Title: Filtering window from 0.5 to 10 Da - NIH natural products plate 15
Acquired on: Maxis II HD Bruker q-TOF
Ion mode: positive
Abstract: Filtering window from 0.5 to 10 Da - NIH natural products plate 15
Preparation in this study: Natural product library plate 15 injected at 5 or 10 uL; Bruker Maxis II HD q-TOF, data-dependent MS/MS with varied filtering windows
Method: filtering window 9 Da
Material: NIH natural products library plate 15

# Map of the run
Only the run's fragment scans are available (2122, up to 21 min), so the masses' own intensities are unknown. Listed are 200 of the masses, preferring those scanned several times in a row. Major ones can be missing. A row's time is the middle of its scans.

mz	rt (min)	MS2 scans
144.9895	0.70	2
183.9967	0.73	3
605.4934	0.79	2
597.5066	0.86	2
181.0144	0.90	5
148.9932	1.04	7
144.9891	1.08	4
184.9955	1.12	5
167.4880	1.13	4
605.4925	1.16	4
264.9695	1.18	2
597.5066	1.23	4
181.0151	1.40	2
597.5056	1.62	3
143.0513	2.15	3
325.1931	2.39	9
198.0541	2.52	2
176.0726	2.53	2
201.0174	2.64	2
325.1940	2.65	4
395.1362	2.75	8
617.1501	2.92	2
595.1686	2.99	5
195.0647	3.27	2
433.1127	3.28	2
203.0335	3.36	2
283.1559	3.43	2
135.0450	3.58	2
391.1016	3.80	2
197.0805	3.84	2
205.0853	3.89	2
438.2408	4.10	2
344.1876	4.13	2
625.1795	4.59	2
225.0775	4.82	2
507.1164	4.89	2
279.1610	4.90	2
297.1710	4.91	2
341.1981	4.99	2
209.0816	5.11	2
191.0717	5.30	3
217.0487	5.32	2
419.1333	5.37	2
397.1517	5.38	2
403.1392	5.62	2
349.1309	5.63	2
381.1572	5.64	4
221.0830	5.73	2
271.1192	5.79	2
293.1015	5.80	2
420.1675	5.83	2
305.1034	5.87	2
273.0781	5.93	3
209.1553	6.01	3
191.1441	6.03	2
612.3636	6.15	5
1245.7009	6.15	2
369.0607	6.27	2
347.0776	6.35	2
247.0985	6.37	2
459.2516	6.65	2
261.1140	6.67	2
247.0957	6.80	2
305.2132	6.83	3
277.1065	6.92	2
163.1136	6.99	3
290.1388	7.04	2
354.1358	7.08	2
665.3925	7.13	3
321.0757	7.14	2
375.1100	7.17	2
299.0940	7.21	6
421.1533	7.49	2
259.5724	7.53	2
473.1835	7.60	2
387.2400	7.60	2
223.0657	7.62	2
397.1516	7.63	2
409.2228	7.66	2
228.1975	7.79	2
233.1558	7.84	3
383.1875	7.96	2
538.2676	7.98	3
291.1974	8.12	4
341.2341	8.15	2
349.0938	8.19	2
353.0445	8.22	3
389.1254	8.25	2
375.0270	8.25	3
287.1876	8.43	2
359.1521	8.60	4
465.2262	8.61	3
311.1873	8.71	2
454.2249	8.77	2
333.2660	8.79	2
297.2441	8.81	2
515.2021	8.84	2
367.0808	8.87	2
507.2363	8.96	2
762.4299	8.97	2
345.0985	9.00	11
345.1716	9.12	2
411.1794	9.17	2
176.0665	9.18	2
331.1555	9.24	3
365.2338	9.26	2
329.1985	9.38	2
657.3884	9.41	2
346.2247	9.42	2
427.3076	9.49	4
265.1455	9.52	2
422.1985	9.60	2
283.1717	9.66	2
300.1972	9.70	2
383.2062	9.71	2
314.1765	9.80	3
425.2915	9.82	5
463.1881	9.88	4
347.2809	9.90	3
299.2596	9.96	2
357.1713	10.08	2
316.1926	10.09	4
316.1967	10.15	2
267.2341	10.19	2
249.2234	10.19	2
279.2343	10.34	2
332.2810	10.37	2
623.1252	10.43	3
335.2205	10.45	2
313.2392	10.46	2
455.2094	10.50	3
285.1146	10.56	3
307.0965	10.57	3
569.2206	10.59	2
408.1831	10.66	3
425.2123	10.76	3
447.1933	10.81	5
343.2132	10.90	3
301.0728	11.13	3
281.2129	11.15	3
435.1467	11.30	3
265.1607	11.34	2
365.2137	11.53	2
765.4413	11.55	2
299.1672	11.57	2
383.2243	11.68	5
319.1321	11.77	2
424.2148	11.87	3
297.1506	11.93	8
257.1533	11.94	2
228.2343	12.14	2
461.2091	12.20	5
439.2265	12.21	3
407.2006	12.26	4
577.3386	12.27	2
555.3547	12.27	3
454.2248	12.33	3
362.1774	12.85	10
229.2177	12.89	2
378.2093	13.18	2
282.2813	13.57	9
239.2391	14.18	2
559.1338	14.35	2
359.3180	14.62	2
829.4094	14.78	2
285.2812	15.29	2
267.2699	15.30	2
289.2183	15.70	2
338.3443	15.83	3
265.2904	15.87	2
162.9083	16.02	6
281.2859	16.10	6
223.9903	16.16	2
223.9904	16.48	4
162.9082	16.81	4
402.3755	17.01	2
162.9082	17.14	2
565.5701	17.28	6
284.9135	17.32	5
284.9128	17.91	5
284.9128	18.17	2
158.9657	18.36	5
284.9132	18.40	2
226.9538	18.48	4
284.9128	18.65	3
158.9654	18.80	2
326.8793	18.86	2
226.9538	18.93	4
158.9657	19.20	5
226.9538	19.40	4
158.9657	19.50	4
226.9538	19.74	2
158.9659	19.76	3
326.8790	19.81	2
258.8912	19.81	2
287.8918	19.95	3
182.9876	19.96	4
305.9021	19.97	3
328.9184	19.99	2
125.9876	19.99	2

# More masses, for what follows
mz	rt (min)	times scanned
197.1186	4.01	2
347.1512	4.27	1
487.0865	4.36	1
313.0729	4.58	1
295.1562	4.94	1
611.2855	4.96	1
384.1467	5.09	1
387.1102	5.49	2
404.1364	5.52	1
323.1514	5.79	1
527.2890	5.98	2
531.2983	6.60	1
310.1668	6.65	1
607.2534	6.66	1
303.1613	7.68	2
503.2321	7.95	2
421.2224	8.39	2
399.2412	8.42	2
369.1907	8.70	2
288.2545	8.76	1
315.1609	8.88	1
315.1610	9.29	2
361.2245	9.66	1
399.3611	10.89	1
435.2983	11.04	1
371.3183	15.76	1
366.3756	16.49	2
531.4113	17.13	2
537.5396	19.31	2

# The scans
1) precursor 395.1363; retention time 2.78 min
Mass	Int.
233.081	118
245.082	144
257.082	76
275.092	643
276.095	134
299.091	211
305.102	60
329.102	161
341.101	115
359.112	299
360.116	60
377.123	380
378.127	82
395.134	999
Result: Putatively aloesin (C19H22O9, [M+H]+): CC(=O)Cc1cc(=O)c2c(C)cc(O)c(C3OC(CO)C(O)C(O)C3O)c2o1. (Organic oxygen compounds > Organooxygen compounds).
Fragment ions:
- 395.134 C19H23O9+ precursor
- 377.123 C19H21O8+ loss of H2O
- 359.112 C19H19O7+ loss of 2 H2O
- 341.101 C19H17O6+ loss of 3 H2O
- 329.102 C18H17O6+
- 305.102 C16H17O6+ loss of C3H6O3
- 299.091 C17H15O5+
- 275.092 C15H15O5+ loss of C4H8O4
- 257.082 C15H13O4+ loss of C4H10O5
- 245.082 C14H13O4+ loss of C5H10O5
- 233.081 C13H13O4+ (piece *c1c(O)cc(C)c2c(=O)cc(CC(C)=O)oc12)

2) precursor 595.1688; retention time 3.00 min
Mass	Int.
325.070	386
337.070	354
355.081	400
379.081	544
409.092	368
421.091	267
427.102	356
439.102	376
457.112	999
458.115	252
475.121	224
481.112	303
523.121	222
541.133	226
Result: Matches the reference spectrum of Vicenin 2. Formula C27H30O15, ion [M+H]+, structure O=c1cc(-c2ccc(O)cc2)oc2c(C3OC(CO)C(O)C(O)C3O)c(O)c(C3OC(CO)C(O)C(O)C3O)c(O)c12. The spectrum does not separate it from 5,7-dihydroxy-3-(4-hydroxyphenyl)-6,8-bis[3,4,5-trihydroxy-6-(hydroxymethyl)oxan-2-yl]chromen-4-one (O=c1c(-c2ccc(O)cc2)coc2c(C3OC(CO)C(O)C(O)C3O)c(O)c(C3OC(CO)C(O)C(O)C3O)c(O)c12). Belongs to Phenylpropanoids and polyketides > Flavonoids.
Fragment ions:
- 541.133 C27H25O12+ loss of 3 H2O
- 481.112 C25H21O10+
- 457.112 C23H21O10+ loss of C4H10O5
- 427.102 C22H19O9+ loss of C5H12O6
- 355.081 C19H15O7+
- 337.070 C19H13O6+
- 325.070 C18H13O6+

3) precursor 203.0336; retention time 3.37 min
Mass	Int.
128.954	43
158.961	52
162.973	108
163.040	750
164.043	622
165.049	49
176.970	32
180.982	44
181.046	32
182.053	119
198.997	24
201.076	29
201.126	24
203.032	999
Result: Tentatively Caffeic acid, O=C(O)C=Cc1ccc(O)c(O)c1 or a related isomer (C9H8O4, [M+Na]+).

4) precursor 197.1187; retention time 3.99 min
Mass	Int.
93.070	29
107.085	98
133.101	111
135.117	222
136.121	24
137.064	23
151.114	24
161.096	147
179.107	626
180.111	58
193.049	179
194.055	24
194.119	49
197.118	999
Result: Formula C11H16O3, ion [M+H]+. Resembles Loliolide (CC1(C)CC(O)CC2(C)OC(=O)C=C12) but not peak for peak; possibly an isomer. Compound class: Organoheterocyclic compounds / Benzofurans.
Fragment ions:
- 197.118 C11H17O3+ precursor
- 179.107 C11H15O2+ loss of H2O
- 161.096 C11H13O+ loss of 2 H2O
- 135.117 C10H15+ loss of CH2O3
- 133.101 C10H13+ loss of CH2O2 + H2O
- 107.085 C8H11+ loss of C3H6O3
- 93.070 C7H9+ loss of C4H8O3

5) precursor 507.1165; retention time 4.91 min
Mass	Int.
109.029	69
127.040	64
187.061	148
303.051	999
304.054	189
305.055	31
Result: C23H22O13, seen as [M+H]+. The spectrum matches Quercetin-3-O-glucosyl-6''-acetate, CC(=O)OCC1OC(Oc2c(-c3ccc(O)c(O)c3)oc3cc(O)cc(O)c3c2=O)C(O)C(O)C1O (MSI level 2). Stereochemistry is not determined. Belongs to Phenylpropanoids and polyketides > Flavonoids.
Fragment ions:
- 303.051 C15H11O7+
- 187.061 C8H11O5+
- 127.040 C6H7O3+
- 109.029 C6H5O2+

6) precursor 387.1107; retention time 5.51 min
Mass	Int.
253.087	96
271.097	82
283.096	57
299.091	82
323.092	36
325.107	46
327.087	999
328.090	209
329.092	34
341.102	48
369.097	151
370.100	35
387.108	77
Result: Putatively 2-[3-[3-hydroxy-4-(4-hydroxyphenyl)-2,5-dimethoxyphenyl]-5-oxo-2H-furan-2-yl]acetic acid (C20H18O8, [M+H]+): c1cc(-c2c(OC)cc(C3=CC(=O)OC3CC(=O)O)c(OC)c2O)ccc1O. (Benzene and substituted derivatives).
Fragment ions:
- 387.108 C20H19O8+ precursor
- 369.097 C20H17O7+ loss of H2O
- 341.102 C19H17O6+ loss of CH2O2
- 327.087 C18H15O6+ (piece *C1OC(=O)C=C1c1cc(OC)c(-c2ccc(O)cc2)c(O)c1OC)
- 325.107 C19H17O5+ loss of CH2O3
- 323.092 C19H15O5+ loss of CH2O2 + H2O
- 299.091 C17H15O5+ loss of C3H4O3
- 283.096 C17H15O4+ loss of C3H4O4
- 271.097 C16H15O4+ loss of C4H4O4
- 253.087 C16H13O3+ loss of C4H6O5

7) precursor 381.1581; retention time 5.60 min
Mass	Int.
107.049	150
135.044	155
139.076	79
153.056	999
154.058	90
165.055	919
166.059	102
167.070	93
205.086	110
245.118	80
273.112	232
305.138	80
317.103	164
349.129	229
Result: [M+H]+ of methyl 4-(4,6-dihydroxy-5-methoxy-2,5-dimethyl-3-oxocyclohexen-1-yl)oxy-2-hydroxy-3,6-dimethylbenzoate (C19H24O8); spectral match. COC(=O)c1c(C)cc(OC2=C(C)C(=O)C(O)C(C)(OC)C2O)c(C)c1O Could also be methyl 2-(4,5-dihydroxy-6-methoxy-3,6-dimethyl-2-oxocyclohex-3-en-1-yl)oxy-4-hydroxy-3,6-dimethylbenzoate (COC(=O)c1c(C)cc(O)c(C)c1OC1C(=O)C(C)=C(O)C(O)C1(C)OC). (Benzenoids / Benzene and substituted derivatives).
Fragment ions:
- 349.129 C18H21O7+ loss of CH4O
- 317.103 C17H17O6+
- 305.138 C17H21O5+ loss of C2H4O3
- 273.112 C16H17O4+ loss of C3H8O4
- 245.118 C15H17O3+ loss of C4H8O5
- 205.086 C12H13O3+ loss of C7H12O5
- 167.070 C9H11O3+
- 165.055 C9H9O3+
- 153.056 C8H9O3+
- 139.076 C8H11O2+
- 135.044 C8H7O2+
- 107.049 C7H7O+

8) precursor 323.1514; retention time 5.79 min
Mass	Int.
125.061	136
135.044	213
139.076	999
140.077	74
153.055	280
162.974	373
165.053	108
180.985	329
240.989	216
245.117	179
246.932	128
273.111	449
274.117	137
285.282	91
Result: Tentatively COC1(C)C(O)C(=O)C(C)=C(Oc2cc(C)cc(O)c2C)C1O (C17H22O6, [M+H]+).
Fragment ions:
- 273.111 C16H17O4+
- 245.117 C15H17O3+ loss of C2H6O3
- 153.055 C8H9O3+ loss of C9H14O3
- 139.076 C8H11O2+ loss of C9H12O4
- 135.044 C8H7O2+ loss of C9H16O4
- 125.061 C7H9O2+ loss of C10H14O4
Chance of each structure for C17H22O6 [M+H]+:
- 0.53 COC1(C)C(O)C(=O)C(C)=C(Oc2cc(C)cc(O)c2C)C1O
- 0.18 Aculeatusquinone C, COC1(C)C(O)C(O)=C(C)C(=O)C1Oc1cc(C)cc(O)c1C
- 0.29 other

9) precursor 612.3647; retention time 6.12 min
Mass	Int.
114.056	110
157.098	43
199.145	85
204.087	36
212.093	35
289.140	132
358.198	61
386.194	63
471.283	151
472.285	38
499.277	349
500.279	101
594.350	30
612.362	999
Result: Destruxin Ed1, C29H49N5O9, [M+H]+, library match (level 2). SMILES CCC(C)C1NC(=O)C2CCCN2C(=O)C(CC(O)CO)OC(=O)CCNC(=O)C(C)N(C)C(=O)C(C(C)C)N(C)C1=O A positional isomer or stereoisomer could give the same spectrum. (Organic acids and derivatives / Peptidomimetics).
Fragment ions:
- 612.362 C29H50N5O9+ precursor
- 594.350 C29H48N5O8+ loss of H2O
- 499.277 C23H39N4O8+ loss of C6H11NO
- 471.283 C22H39N4O7+ loss of C7H11NO2
- 386.194 C17H28N3O7+
- 358.198 C16H28N3O6+
- 289.140 C12H21N2O6+
- 204.087 C8H14NO5+
- 199.145 C10H19N2O2+
- 157.098 C7H13N2O2+
- 114.056 C5H8NO2+

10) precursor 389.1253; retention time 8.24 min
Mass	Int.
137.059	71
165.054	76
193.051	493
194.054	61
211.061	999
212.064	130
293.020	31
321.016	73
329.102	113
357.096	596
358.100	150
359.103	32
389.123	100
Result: Level 2: 3-O-methylfunicone | C20H20O8 | [M+H]+ | CC=Cc1occ(C(=O)c2c(OC)cc(OC)cc2C(=O)OC)c(=O)c1OC. (Organic oxygen compounds > Organooxygen compounds).
Fragment ions:
- 389.123 C20H21O8+ precursor
- 357.096 C19H17O7+ loss of CH4O
- 329.102 C18H17O6+ (piece *c1cc(OC)cc(OC)c1C(=O)c1coc(C=CC)c(OC)c1=O)
- 211.061 C10H11O5+ loss of C10H10O3
- 193.051 C10H9O4+ loss of C10H12O4
- 165.054 C9H9O3+ (piece *c1coc(C=CC)c(OC)c1=O)

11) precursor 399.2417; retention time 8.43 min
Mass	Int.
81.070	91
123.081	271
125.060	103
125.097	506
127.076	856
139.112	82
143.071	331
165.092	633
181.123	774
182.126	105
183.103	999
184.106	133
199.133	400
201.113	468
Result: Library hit: 2-[5-[2-[2-[5-(2-oxopropyl)oxolan-2-yl]propanoyloxy]butyl]oxolan-2-yl]propanoic acid; C21H34O7; [M+H]+; CCC(CC1CCC(C(C)C(=O)O)O1)OC(=O)C(C)C1CCC(CC(C)=O)O1. (Carboxylic acids and derivatives).
Fragment ions:
- 201.113 C10H17O4+ (piece *OC(=O)C(C)C1CCC(CC(C)=O)O1)
- 199.133 C11H19O3+ (piece *C(CC)CC1CCC(C(C)C(=O)O)O1)
- 183.103 C10H15O3+ (piece *C(=O)C(C)C1CCC(CC(C)=O)O1)
- 181.123 C11H17O2+
- 165.092 C10H13O2+
- 143.071 C7H11O3+ (piece *C1CCC(C(C)C(=O)O)O1)
- 139.112 C9H15O+
- 127.076 C7H11O2+ (piece *C1CCC(CC(C)=O)O1)
- 125.097 C8H13O+
- 125.060 C7H9O2+
- 123.081 C8H11O+
- 81.070 C6H9+

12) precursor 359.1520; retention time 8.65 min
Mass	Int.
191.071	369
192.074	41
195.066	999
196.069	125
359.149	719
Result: C20H22O6, seen as [M+H]+. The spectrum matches 3-(3,4-dimethoxyphenyl)-1-(2,4,6-trimethoxyphenyl)prop-2-en-1-one, COc1cc(OC)c(C(=O)C=Cc2ccc(OC)c(OC)c2)c(OC)c1 (MSI level 2). Belongs to Linear 1,3-diarylpropanoids.
Fragment ions:
- 359.149 C20H23O6+ precursor
- 195.066 C10H11O4+ (piece *C(=O)c1c(OC)cc(OC)cc1OC)
- 191.071 C11H11O3+ (piece *C(=O)C=Cc1ccc(OC)c(OC)c1)

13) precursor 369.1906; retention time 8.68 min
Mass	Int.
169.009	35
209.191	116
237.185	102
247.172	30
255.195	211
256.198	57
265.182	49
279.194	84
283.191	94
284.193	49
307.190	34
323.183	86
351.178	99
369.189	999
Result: Tentatively 3-Hydroxytetradecane-1,3,4-tricarboxylate, CCCCCCCCCCC(C(=O)O)C(O)(CCC(=O)O)C(=O)O or a related isomer (C17H30O7, [M+Na]+). Likely class: Carboxylic acids and derivatives.
Fragment ions:
- 369.189 C17H30NaO7+ precursor
- 351.178 C17H28NaO6+ loss of H2O
- 323.183 C16H28NaO5+ loss of CH2O2
- 307.190 C16H28NaO4+ loss of CH2O3
- 283.191 C16H27O4+ loss of CH3NaO3
- 279.194 C15H28NaO3+ loss of C2H2O4
- 255.195 C15H27O3+ loss of C2H3NaO4
- 237.185 C15H25O2+ loss of C2H5NaO5
- 209.191 C14H25O+ loss of C3H5NaO6
Chance of each structure for C17H30O7 [M+Na]+:
- 0.44 3-Hydroxytetradecane-1,3,4-tricarboxylate, CCCCCCCCCCC(C(=O)O)C(O)(CCC(=O)O)C(=O)O
- 0.13 2-hydroxytetradecane-1,2,3-tricarboxylic acid, CCCCCCCCCCCC(C(=O)O)C(O)(CC(=O)O)C(=O)O
- 0.06 2,3-dihydroxy-2-tridecanoylbutanedioic acid, CCCCCCCCCCCCC(=O)C(O)(C(=O)O)C(O)C(=O)O
- 0.04 2-hydroxy-2-(2-oxo-2-undecoxyethyl)butanedioic acid, CCCCCCCCCCCOC(=O)CC(O)(CC(=O)O)C(=O)O
- 0.03 1-dodecoxyethane-1,1,2-tricarboxylic acid, CCCCCCCCCCCCOC(CC(=O)O)(C(=O)O)C(=O)O
- 0.30 other

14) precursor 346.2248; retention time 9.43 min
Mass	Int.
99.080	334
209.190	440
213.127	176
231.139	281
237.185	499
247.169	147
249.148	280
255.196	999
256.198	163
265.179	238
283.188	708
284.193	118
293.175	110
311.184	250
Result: Tentatively CCCCCCCCCCC(C(=O)O)C1(C(=O)O)CCC(=O)O1 or a related isomer (C17H28O6, [M+NH4]+). Likely class: Carboxylic acids and derivatives.
Fragment ions:
- 311.184 C17H27O5+ loss of H2O + NH3
- 293.175 C17H25O4+ loss of 2 H2O + NH3
- 265.179 C16H25O3+
- 255.196 C15H27O3+ loss of C2H5NO3
- 249.148 C15H21O3+
- 247.169 C16H23O2+
- 237.185 C15H25O2+ loss of C2H7NO4
- 231.139 C15H19O2+
- 213.127 C15H17O+
- 209.190 C14H25O+ loss of C3H7NO5
- 99.080 C6H11O+

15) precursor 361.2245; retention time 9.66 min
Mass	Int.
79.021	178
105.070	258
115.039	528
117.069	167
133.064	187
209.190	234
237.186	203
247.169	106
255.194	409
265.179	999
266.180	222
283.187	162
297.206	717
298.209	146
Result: C18H32O7, [M+H]+: CCCCCCCCCCC(C(=O)O)C(O)(CCC(=O)OC)C(=O)O or an isomer (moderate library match). Chain isomers are possible. (Organic acids and derivatives > Carboxylic acids and derivatives).
Fragment ions:
- 297.206 C17H29O4+ loss of CH2O2 + H2O
- 265.179 C16H25O3+
- 247.169 C16H23O2+
- 237.186 C15H25O2+ loss of C3H8O5
- 209.190 C14H25O+ loss of C4H8O6
- 115.039 C5H7O3+
- 105.070 C8H9+

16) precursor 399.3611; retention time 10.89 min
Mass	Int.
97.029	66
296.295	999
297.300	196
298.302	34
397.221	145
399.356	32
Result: Likely pendecamaine, CCCCCCCCCCCCCCCC(=O)NCCC[N+](C)(C)CC(=O)[O-] or a close isomer (C23H46N2O3, [M+H]+). Likely class: Carboxylic acids and derivatives.
Fragment ions:
- 399.356 C23H47N2O3+ precursor
- 296.295 C19H38NO+ loss of C4H9NO2
- 97.029 C5H5O2+

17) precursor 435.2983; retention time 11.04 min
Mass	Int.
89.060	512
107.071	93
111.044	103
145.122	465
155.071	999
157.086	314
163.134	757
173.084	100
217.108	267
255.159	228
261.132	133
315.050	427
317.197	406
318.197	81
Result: C22H42O8, [M+H]+: Bis[2-(2-butoxyethoxy)ethyl] hexandioate or an isomer (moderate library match). CCCCOCCOCCOC(=O)CCCCC(=O)OCCOCCOCCCC.
Fragment ions:
- 317.197 C16H29O6+ loss of C6H14O2
- 217.108 C10H17O5+
- 163.134 C8H19O3+
- 157.086 C8H13O3+
- 155.071 C8H11O3+
- 145.122 C8H17O2+
- 111.044 C6H7O2+
- 107.071 C4H11O3+
- 89.060 C4H9O2+

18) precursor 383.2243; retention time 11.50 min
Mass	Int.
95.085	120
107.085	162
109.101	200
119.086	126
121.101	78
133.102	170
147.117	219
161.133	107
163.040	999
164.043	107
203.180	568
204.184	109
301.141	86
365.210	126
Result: C24H30O4, seen as [M+H]+. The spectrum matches 7-[(6-hydroxy-5,5,8a-trimethyl-2-methylidene-3,4,4a,6,7,8-hexahydro-1H-naphthalen-1-yl)methoxy]chromen-2-one, C=C1CCC2C(C)(C)C(O)CCC2(C)C1COc1ccc2ccc(=O)oc2c1 (MSI level 2). (Phenylpropanoids and polyketides / Coumarins and derivatives).
Fragment ions:
- 365.210 C24H29O3+ loss of H2O
- 203.180 C15H23+ loss of C9H8O4
- 163.040 C9H7O3+ (piece *Oc1ccc2ccc(=O)oc2c1)
- 161.133 C12H17+
- 147.117 C11H15+
- 133.102 C10H13+
- 121.101 C9H13+
- 119.086 C9H11+
- 109.101 C8H13+
- 107.085 C8H11+
- 95.085 C7H11+

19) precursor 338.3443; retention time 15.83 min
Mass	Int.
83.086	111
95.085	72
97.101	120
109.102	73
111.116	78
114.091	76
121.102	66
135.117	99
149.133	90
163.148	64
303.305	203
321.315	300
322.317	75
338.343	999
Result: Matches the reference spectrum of FA 22:1 amide: C22H43NO, ion [M+H]+. Class: fatty acid amide.
Fragment ions:
- 338.343 C22H44NO+ precursor
- 321.315 C22H41O+ loss of NH3
- 303.305 C22H39+ loss of H2O + NH3
- 163.148 C12H19+
- 149.133 C11H17+
- 135.117 C10H15+
- 121.102 C9H13+
- 114.091 C6H12NO+
- 111.116 C8H15+
- 109.102 C8H13+
- 97.101 C7H13+
- 95.085 C7H11+
- 83.086 C6H11+

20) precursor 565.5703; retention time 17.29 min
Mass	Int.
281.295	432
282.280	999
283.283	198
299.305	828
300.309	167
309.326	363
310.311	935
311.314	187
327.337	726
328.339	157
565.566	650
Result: Likely N-[2-(hexadecanoylamino)ethyl]octadecanamide, CCCCCCCCCCCCCCCCCC(=O)NCCNC(=O)CCCCCCCCCCCCCCC or a close isomer (C36H72N2O2, [M+H]+). Likely class: Fatty Acyls.
Fragment ions:
- 565.566 C36H73N2O2+ precursor
- 327.337 C20H43N2O+
- 310.311 C20H40NO+
- 309.326 C20H41N2+
- 299.305 C18H39N2O+
- 282.280 C18H36NO+
- 281.295 C18H37N2+

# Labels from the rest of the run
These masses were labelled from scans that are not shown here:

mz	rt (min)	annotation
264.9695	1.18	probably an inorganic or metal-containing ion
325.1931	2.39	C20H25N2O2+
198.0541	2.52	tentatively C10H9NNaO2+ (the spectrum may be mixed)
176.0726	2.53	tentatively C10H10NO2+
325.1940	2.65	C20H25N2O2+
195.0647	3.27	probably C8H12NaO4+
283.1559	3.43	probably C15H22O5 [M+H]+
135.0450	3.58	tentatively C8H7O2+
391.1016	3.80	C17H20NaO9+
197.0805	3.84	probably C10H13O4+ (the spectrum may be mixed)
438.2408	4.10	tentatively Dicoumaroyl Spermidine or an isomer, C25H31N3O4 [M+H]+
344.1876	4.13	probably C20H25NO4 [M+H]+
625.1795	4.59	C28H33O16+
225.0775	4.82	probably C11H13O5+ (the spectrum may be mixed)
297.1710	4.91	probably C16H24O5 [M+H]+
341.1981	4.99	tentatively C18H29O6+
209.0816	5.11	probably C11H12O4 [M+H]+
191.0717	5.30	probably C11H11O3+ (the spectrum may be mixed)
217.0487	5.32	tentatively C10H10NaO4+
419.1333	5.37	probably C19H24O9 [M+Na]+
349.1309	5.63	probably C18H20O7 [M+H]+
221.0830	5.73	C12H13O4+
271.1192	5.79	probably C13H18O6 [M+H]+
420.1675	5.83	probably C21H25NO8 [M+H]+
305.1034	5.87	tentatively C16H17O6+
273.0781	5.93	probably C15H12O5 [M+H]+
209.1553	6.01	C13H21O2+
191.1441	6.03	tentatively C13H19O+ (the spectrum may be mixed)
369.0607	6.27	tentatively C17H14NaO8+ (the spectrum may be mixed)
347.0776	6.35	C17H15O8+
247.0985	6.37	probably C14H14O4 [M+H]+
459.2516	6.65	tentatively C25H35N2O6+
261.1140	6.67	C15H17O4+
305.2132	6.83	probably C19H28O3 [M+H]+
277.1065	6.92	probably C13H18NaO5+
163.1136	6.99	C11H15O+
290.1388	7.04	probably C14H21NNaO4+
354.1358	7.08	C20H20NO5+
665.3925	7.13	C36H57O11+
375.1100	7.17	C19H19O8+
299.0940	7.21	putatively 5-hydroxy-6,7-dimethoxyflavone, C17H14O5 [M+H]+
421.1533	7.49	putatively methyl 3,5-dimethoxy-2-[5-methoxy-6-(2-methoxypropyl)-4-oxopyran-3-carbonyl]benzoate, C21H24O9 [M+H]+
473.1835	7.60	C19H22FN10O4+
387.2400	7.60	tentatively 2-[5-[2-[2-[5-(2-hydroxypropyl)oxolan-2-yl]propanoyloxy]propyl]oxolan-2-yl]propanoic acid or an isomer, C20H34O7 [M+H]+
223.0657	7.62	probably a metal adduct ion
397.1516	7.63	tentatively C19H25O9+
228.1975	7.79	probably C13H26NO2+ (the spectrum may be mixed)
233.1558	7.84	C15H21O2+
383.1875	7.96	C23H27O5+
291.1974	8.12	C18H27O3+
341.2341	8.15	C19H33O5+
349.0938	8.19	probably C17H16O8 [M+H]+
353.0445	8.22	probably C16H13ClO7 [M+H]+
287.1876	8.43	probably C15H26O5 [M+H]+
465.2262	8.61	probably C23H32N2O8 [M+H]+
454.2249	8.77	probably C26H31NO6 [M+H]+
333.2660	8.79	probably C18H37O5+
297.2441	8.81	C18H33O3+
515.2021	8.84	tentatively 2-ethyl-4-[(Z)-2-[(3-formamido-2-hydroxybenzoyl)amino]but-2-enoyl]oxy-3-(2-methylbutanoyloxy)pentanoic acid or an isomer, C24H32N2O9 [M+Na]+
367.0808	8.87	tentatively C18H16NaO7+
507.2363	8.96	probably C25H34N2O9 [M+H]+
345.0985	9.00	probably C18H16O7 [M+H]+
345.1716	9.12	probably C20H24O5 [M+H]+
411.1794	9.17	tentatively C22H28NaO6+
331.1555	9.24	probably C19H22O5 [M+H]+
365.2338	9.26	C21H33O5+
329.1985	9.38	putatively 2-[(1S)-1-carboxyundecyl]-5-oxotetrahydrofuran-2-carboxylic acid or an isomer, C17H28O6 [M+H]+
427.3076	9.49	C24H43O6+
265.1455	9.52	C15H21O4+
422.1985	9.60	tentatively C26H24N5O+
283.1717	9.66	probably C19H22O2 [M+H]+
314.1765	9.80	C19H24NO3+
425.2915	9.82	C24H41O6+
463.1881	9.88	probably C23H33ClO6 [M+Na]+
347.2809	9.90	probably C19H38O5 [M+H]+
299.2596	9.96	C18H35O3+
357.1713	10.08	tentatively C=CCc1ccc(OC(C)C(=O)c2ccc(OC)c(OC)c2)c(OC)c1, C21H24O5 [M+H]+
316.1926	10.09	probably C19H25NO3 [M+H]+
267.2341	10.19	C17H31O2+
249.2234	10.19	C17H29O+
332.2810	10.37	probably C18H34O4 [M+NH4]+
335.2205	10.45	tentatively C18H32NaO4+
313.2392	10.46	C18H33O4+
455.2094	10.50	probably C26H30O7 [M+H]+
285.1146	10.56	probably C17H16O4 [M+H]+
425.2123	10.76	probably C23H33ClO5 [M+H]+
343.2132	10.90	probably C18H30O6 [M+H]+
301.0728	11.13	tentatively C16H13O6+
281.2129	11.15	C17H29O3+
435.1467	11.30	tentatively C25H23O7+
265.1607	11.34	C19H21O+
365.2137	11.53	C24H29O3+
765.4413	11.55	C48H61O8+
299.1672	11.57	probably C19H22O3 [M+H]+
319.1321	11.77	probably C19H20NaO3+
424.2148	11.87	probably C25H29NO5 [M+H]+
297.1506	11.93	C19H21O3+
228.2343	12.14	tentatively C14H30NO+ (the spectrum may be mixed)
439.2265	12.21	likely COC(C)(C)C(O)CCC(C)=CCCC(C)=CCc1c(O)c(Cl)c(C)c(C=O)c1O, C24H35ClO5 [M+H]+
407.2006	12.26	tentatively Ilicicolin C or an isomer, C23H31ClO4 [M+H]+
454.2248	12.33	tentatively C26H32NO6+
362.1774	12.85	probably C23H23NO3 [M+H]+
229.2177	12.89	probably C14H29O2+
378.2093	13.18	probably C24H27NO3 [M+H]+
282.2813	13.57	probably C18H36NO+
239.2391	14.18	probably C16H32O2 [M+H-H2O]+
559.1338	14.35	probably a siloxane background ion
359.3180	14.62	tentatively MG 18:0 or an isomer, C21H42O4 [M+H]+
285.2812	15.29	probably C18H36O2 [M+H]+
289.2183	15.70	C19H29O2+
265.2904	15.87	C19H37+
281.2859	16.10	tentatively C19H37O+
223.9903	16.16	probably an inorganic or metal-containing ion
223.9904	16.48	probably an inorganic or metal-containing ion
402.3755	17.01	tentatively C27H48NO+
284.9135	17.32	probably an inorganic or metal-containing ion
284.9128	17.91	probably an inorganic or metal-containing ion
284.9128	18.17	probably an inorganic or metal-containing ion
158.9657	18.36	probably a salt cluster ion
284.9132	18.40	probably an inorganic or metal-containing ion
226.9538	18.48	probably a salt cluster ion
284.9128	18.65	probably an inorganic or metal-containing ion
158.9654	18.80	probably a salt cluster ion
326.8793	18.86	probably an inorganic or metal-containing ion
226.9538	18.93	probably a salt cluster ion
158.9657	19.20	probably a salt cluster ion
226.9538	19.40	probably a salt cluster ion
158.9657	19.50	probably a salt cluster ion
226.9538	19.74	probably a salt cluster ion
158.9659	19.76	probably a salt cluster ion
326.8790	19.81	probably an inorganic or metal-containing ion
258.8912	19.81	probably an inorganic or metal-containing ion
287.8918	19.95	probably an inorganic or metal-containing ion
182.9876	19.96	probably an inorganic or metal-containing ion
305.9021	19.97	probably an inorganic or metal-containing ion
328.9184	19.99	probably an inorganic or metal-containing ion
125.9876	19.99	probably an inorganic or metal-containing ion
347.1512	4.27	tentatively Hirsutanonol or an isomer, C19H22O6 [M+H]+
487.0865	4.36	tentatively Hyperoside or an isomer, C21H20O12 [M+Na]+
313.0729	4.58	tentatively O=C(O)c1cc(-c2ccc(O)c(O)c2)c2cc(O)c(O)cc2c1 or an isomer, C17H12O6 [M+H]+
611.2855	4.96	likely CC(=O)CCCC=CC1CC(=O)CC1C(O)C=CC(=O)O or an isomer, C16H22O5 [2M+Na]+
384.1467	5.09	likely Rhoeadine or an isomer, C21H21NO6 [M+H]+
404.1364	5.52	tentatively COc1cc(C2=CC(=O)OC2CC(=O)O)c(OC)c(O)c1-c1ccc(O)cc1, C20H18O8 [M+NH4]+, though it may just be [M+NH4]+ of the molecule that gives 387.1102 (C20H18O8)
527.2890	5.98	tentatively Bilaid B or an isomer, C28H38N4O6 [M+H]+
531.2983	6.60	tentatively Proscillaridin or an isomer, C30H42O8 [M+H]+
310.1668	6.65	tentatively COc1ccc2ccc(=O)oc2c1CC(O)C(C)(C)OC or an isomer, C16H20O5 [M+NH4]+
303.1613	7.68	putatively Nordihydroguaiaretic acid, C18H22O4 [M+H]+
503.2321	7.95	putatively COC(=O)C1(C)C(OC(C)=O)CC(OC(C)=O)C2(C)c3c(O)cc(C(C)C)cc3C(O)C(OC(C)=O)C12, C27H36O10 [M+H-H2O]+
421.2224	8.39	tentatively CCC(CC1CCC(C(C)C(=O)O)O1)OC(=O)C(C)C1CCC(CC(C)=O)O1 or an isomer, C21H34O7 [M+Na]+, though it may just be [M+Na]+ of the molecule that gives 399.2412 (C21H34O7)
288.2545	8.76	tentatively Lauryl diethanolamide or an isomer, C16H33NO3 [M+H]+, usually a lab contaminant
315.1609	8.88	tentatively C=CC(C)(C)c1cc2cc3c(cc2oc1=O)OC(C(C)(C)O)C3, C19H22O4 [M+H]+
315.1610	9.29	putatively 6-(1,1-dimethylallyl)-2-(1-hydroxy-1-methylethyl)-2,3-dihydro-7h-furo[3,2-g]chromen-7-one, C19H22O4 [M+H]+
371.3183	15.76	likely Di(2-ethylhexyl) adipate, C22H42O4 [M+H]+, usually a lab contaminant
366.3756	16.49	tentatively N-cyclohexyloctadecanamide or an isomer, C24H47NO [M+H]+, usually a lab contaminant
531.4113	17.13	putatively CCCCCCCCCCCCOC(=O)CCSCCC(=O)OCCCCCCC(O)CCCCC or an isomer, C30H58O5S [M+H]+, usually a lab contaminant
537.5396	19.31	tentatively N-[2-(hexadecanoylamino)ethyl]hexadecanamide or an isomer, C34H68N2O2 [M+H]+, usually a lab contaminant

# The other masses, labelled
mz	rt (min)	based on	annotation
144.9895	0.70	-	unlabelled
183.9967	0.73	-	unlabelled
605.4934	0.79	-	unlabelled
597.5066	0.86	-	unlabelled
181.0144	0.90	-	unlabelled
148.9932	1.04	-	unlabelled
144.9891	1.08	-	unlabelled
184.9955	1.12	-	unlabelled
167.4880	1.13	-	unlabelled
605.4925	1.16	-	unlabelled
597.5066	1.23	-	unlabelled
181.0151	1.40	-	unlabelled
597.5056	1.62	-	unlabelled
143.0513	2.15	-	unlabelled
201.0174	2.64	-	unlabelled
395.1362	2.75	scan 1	putatively aloesin, C19H22O9 [M+H]+
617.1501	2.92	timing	probably [M+Na]+ of the molecule that gives 595.1686 (putatively Vicenin 2 or an isomer)
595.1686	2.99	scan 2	putatively Vicenin 2 or an isomer, C27H30O15 [M+H]+
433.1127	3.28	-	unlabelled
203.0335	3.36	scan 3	tentatively Caffeic acid or an isomer, C9H8O4 [M+Na]+
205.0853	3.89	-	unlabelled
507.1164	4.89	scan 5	putatively Quercetin-3-O-glucosyl-6''-acetate or an isomer, C23H22O13 [M+H]+
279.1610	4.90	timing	probably [M+H-H2O]+ of the molecule that gives 297.1710 (C16H24O5)
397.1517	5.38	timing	probably [M+H]+ of the molecule that gives 419.1333 (C19H24O9)
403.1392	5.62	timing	probably [M+Na]+ of the molecule that gives 381.1572 (C19H24O8)
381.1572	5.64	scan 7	putatively methyl 4-(4,6-dihydroxy-5-methoxy-2,5-dimethyl-3-oxocyclohexen-1-yl)oxy-2-hydroxy-3,6-dimethylbenzoate or an isomer, C19H24O8 [M+H]+
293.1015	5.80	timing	probably [M+Na]+ of the molecule that gives 271.1192 (C13H18O6)
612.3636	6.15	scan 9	putatively Destruxin Ed1 or an isomer, C29H49N5O9 [M+H]+
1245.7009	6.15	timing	probably [2M+Na]+ of the molecule that gives 612.3636 (putatively Destruxin Ed1 or an isomer)
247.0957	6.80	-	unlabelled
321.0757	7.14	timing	probably [M+Na]+ of the molecule that gives 299.0940 (putatively 5-hydroxy-6,7-dimethoxyflavone)
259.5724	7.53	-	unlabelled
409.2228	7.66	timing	probably [M+Na]+ of the molecule that gives 387.2400 (C20H34O7)
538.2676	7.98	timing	probably [M+NH4]+ of the molecule that gives 503.2321 (C27H36O10)
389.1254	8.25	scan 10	putatively 3-O-methylfunicone, C20H20O8 [M+H]+
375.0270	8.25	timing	probably [M+Na]+ of the molecule that gives 353.0445 (C16H13ClO7)
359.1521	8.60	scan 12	putatively 3-(3,4-dimethoxyphenyl)-1-(2,4,6-trimethoxyphenyl)prop-2-en-1-one, C20H22O6 [M+H]+
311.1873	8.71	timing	probably [M+H-2H2O]+ of the molecule that gives 369.1907 (tentatively 3-Hydroxytetradecane-1,3,4-tricarboxylate or an isomer)
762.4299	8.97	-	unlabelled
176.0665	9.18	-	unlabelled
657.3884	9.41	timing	probably [2M+H]+ of the molecule that gives 329.1985 (C17H28O6)
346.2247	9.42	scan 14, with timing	tentatively CCCCCCCCCCC(C(=O)O)C1(C(=O)O)CCC(=O)O1 or an isomer, C17H28O6 [M+NH4]+, though it may just be [M+NH4]+ of the molecule that gives 329.1985 (C17H28O6)
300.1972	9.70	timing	probably [M+NH4]+ of the molecule that gives 283.1717 (C19H22O2)
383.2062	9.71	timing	probably [M+Na]+ of the molecule that gives 361.2245 (tentatively CCCCCCCCCCC(C(=O)O)C(O)(CCC(=O)OC)C(=O)O or an isomer)
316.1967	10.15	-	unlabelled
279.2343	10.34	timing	probably [M+H-2H2O]+ of the molecule that gives 332.2810 (C18H34O4)
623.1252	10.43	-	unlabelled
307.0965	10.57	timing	probably [M+Na]+ of the molecule that gives 285.1146 (C17H16O4)
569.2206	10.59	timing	probably [2M+H]+ of the molecule that gives 285.1146 (C17H16O4)
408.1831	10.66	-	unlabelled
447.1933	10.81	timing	probably [M+Na]+ of the molecule that gives 425.2123 (C23H33ClO5)
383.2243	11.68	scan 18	putatively 7-[(6-hydroxy-5,5,8a-trimethyl-2-methylidene-3,4,4a,6,7,8-hexahydro-1H-naphthalen-1-yl)methoxy]chromen-2-one, C24H30O4 [M+H]+
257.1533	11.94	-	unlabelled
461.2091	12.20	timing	probably [M+Na]+ of the molecule that gives 439.2265 (C24H35ClO5)
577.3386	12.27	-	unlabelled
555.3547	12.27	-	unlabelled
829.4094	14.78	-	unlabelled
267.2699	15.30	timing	probably [M+H-H2O]+ of the molecule that gives 285.2812 (C18H36O2)
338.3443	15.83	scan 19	putatively FA 22:1 amide, C22H43NO [M+H]+, usually a lab contaminant
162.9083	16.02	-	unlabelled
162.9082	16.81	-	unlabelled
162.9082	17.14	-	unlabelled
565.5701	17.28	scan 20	likely N-[2-(hexadecanoylamino)ethyl]octadecanamide or an isomer, C36H72N2O2 [M+H]+, usually a lab contaminant
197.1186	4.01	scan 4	tentatively Loliolide or an isomer, C11H16O3 [M+H]+
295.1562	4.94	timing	probably [M+H]+ of the molecule that gives 611.2855 (likely CC(=O)CCCC=CC1CC(=O)CC1C(O)C=CC(=O)O or an isomer)
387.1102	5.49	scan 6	putatively 2-[3-[3-hydroxy-4-(4-hydroxyphenyl)-2,5-dimethoxyphenyl]-5-oxo-2H-furan-2-yl]acetic acid, C20H18O8 [M+H]+
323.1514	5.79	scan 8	tentatively COC1(C)C(O)C(=O)C(C)=C(Oc2cc(C)cc(O)c2C)C1O, C17H22O6 [M+H]+
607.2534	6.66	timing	probably [2M+Na]+ of the molecule that gives 310.1668 (tentatively COc1ccc2ccc(=O)oc2c1CC(O)C(C)(C)OC or an isomer)
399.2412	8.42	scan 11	putatively 2-[5-[2-[2-[5-(2-oxopropyl)oxolan-2-yl]propanoyloxy]butyl]oxolan-2-yl]propanoic acid, C21H34O7 [M+H]+
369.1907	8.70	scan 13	tentatively 3-Hydroxytetradecane-1,3,4-tricarboxylate or an isomer, C17H30O7 [M+Na]+
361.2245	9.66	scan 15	tentatively CCCCCCCCCCC(C(=O)O)C(O)(CCC(=O)OC)C(=O)O or an isomer, C18H32O7 [M+H]+
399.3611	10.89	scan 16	likely pendecamaine or an isomer, C23H46N2O3 [M+H]+, usually a lab contaminant
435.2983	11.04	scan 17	tentatively Bis[2-(2-butoxyethoxy)ethyl] hexandioate or an isomer, C22H42O8 [M+H]+, usually a lab contaminant

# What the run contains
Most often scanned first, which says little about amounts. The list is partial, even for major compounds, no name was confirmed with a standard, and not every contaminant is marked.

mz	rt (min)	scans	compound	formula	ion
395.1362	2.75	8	putatively aloesin	C19H22O9	[M+H]+
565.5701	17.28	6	likely N-[2-(hexadecanoylamino)ethyl]octadecanamide or an isomer, usually a lab contaminant	C36H72N2O2	[M+H]+
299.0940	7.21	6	putatively 5-hydroxy-6,7-dimethoxyflavone	C17H14O5	[M+H]+
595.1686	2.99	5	putatively Vicenin 2 or an isomer	C27H30O15	[M+H]+
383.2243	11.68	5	putatively 7-[(6-hydroxy-5,5,8a-trimethyl-2-methylidene-3,4,4a,6,7,8-hexahydro-1H-naphthalen-1-yl)methoxy]chromen-2-one	C24H30O4	[M+H]+
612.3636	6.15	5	putatively Destruxin Ed1 or an isomer	C29H49N5O9	[M+H]+
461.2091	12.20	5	likely COC(C)(C)C(O)CCC(C)=CCCC(C)=CCc1c(O)c(Cl)c(C)c(C=O)c1O	C24H35ClO5	probably [M+Na]+
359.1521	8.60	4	putatively 3-(3,4-dimethoxyphenyl)-1-(2,4,6-trimethoxyphenyl)prop-2-en-1-one	C20H22O6	[M+H]+
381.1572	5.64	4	putatively methyl 4-(4,6-dihydroxy-5-methoxy-2,5-dimethyl-3-oxocyclohexen-1-yl)oxy-2-hydroxy-3,6-dimethylbenzoate or an isomer	C19H24O8	[M+H]+
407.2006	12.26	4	tentatively Ilicicolin C or an isomer	C23H31ClO4	[M+H]+
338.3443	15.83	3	putatively FA 22:1 amide, usually a lab contaminant	C22H43NO	[M+H]+
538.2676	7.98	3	putatively COC(=O)C1(C)C(OC(C)=O)CC(OC(C)=O)C2(C)c3c(O)cc(C(C)C)cc3C(O)C(OC(C)=O)C12	C27H36O10	probably [M+NH4]+
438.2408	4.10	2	tentatively Dicoumaroyl Spermidine or an isomer	C25H31N3O4	[M+H]+
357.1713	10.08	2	tentatively C=CCc1ccc(OC(C)C(=O)c2ccc(OC)c(OC)c2)c(OC)c1	C21H24O5	[M+H]+
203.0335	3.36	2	tentatively Caffeic acid or an isomer	C9H8O4	[M+Na]+
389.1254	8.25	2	putatively 3-O-methylfunicone	C20H20O8	[M+H]+
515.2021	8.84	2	tentatively 2-ethyl-4-[(Z)-2-[(3-formamido-2-hydroxybenzoyl)amino]but-2-enoyl]oxy-3-(2-methylbutanoyloxy)pentanoic acid or an isomer	C24H32N2O9	[M+Na]+
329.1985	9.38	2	putatively 2-[(1S)-1-carboxyundecyl]-5-oxotetrahydrofuran-2-carboxylic acid or an isomer	C17H28O6	[M+H]+
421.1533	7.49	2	putatively methyl 3,5-dimethoxy-2-[5-methoxy-6-(2-methoxypropyl)-4-oxopyran-3-carbonyl]benzoate	C21H24O9	[M+H]+
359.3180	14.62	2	tentatively MG 18:0 or an isomer	C21H42O4	[M+H]+
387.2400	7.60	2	tentatively 2-[5-[2-[2-[5-(2-hydroxypropyl)oxolan-2-yl]propanoyloxy]propyl]oxolan-2-yl]propanoic acid or an isomer	C20H34O7	[M+H]+
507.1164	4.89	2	putatively Quercetin-3-O-glucosyl-6''-acetate or an isomer	C23H22O13	[M+H]+
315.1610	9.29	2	putatively 6-(1,1-dimethylallyl)-2-(1-hydroxy-1-methylethyl)-2,3-dihydro-7h-furo[3,2-g]chromen-7-one	C19H22O4	[M+H]+
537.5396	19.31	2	tentatively N-[2-(hexadecanoylamino)ethyl]hexadecanamide or an isomer, usually a lab contaminant	C34H68N2O2	[M+H]+
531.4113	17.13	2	putatively CCCCCCCCCCCCOC(=O)CCSCCC(=O)OCCCCCCC(O)CCCCC or an isomer, usually a lab contaminant	C30H58O5S	[M+H]+
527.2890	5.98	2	tentatively Bilaid B or an isomer	C28H38N4O6	[M+H]+
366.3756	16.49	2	tentatively N-cyclohexyloctadecanamide or an isomer, usually a lab contaminant	C24H47NO	[M+H]+
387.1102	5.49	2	putatively 2-[3-[3-hydroxy-4-(4-hydroxyphenyl)-2,5-dimethoxyphenyl]-5-oxo-2H-furan-2-yl]acetic acid	C20H18O8	[M+H]+
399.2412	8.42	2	putatively 2-[5-[2-[2-[5-(2-oxopropyl)oxolan-2-yl]propanoyloxy]butyl]oxolan-2-yl]propanoic acid	C21H34O7	[M+H]+
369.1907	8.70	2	tentatively 3-Hydroxytetradecane-1,3,4-tricarboxylate or an isomer	C17H30O7	[M+Na]+
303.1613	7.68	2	putatively Nordihydroguaiaretic acid	C18H22O4	[M+H]+
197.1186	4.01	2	tentatively Loliolide or an isomer	C11H16O3	[M+H]+
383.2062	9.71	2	tentatively CCCCCCCCCCC(C(=O)O)C(O)(CCC(=O)OC)C(=O)O or an isomer	C18H32O7	probably [M+Na]+
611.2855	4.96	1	likely CC(=O)CCCC=CC1CC(=O)CC1C(O)C=CC(=O)O or an isomer	C16H22O5	[2M+Na]+
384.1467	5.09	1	likely Rhoeadine or an isomer	C21H21NO6	[M+H]+
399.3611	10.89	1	likely pendecamaine or an isomer, usually a lab contaminant	C23H46N2O3	[M+H]+
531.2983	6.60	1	tentatively Proscillaridin or an isomer	C30H42O8	[M+H]+
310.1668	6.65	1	tentatively COc1ccc2ccc(=O)oc2c1CC(O)C(C)(C)OC or an isomer	C16H20O5	[M+NH4]+
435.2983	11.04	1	tentatively Bis[2-(2-butoxyethoxy)ethyl] hexandioate or an isomer, usually a lab contaminant	C22H42O8	[M+H]+
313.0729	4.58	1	tentatively O=C(O)c1cc(-c2ccc(O)c(O)c2)c2cc(O)c(O)cc2c1 or an isomer	C17H12O6	[M+H]+
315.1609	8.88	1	tentatively C=CC(C)(C)c1cc2cc3c(cc2oc1=O)OC(C(C)(C)O)C3	C19H22O4	[M+H]+
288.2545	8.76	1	tentatively Lauryl diethanolamide or an isomer, usually a lab contaminant	C16H33NO3	[M+H]+
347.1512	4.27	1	tentatively Hirsutanonol or an isomer	C19H22O6	[M+H]+
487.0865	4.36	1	tentatively Hyperoside or an isomer	C21H20O12	[M+Na]+
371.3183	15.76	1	likely Di(2-ethylhexyl) adipate, usually a lab contaminant	C22H42O4	[M+H]+
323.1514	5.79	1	tentatively COC1(C)C(O)C(=O)C(C)=C(Oc2cc(C)cc(O)c2C)C1O	C17H22O6	[M+H]+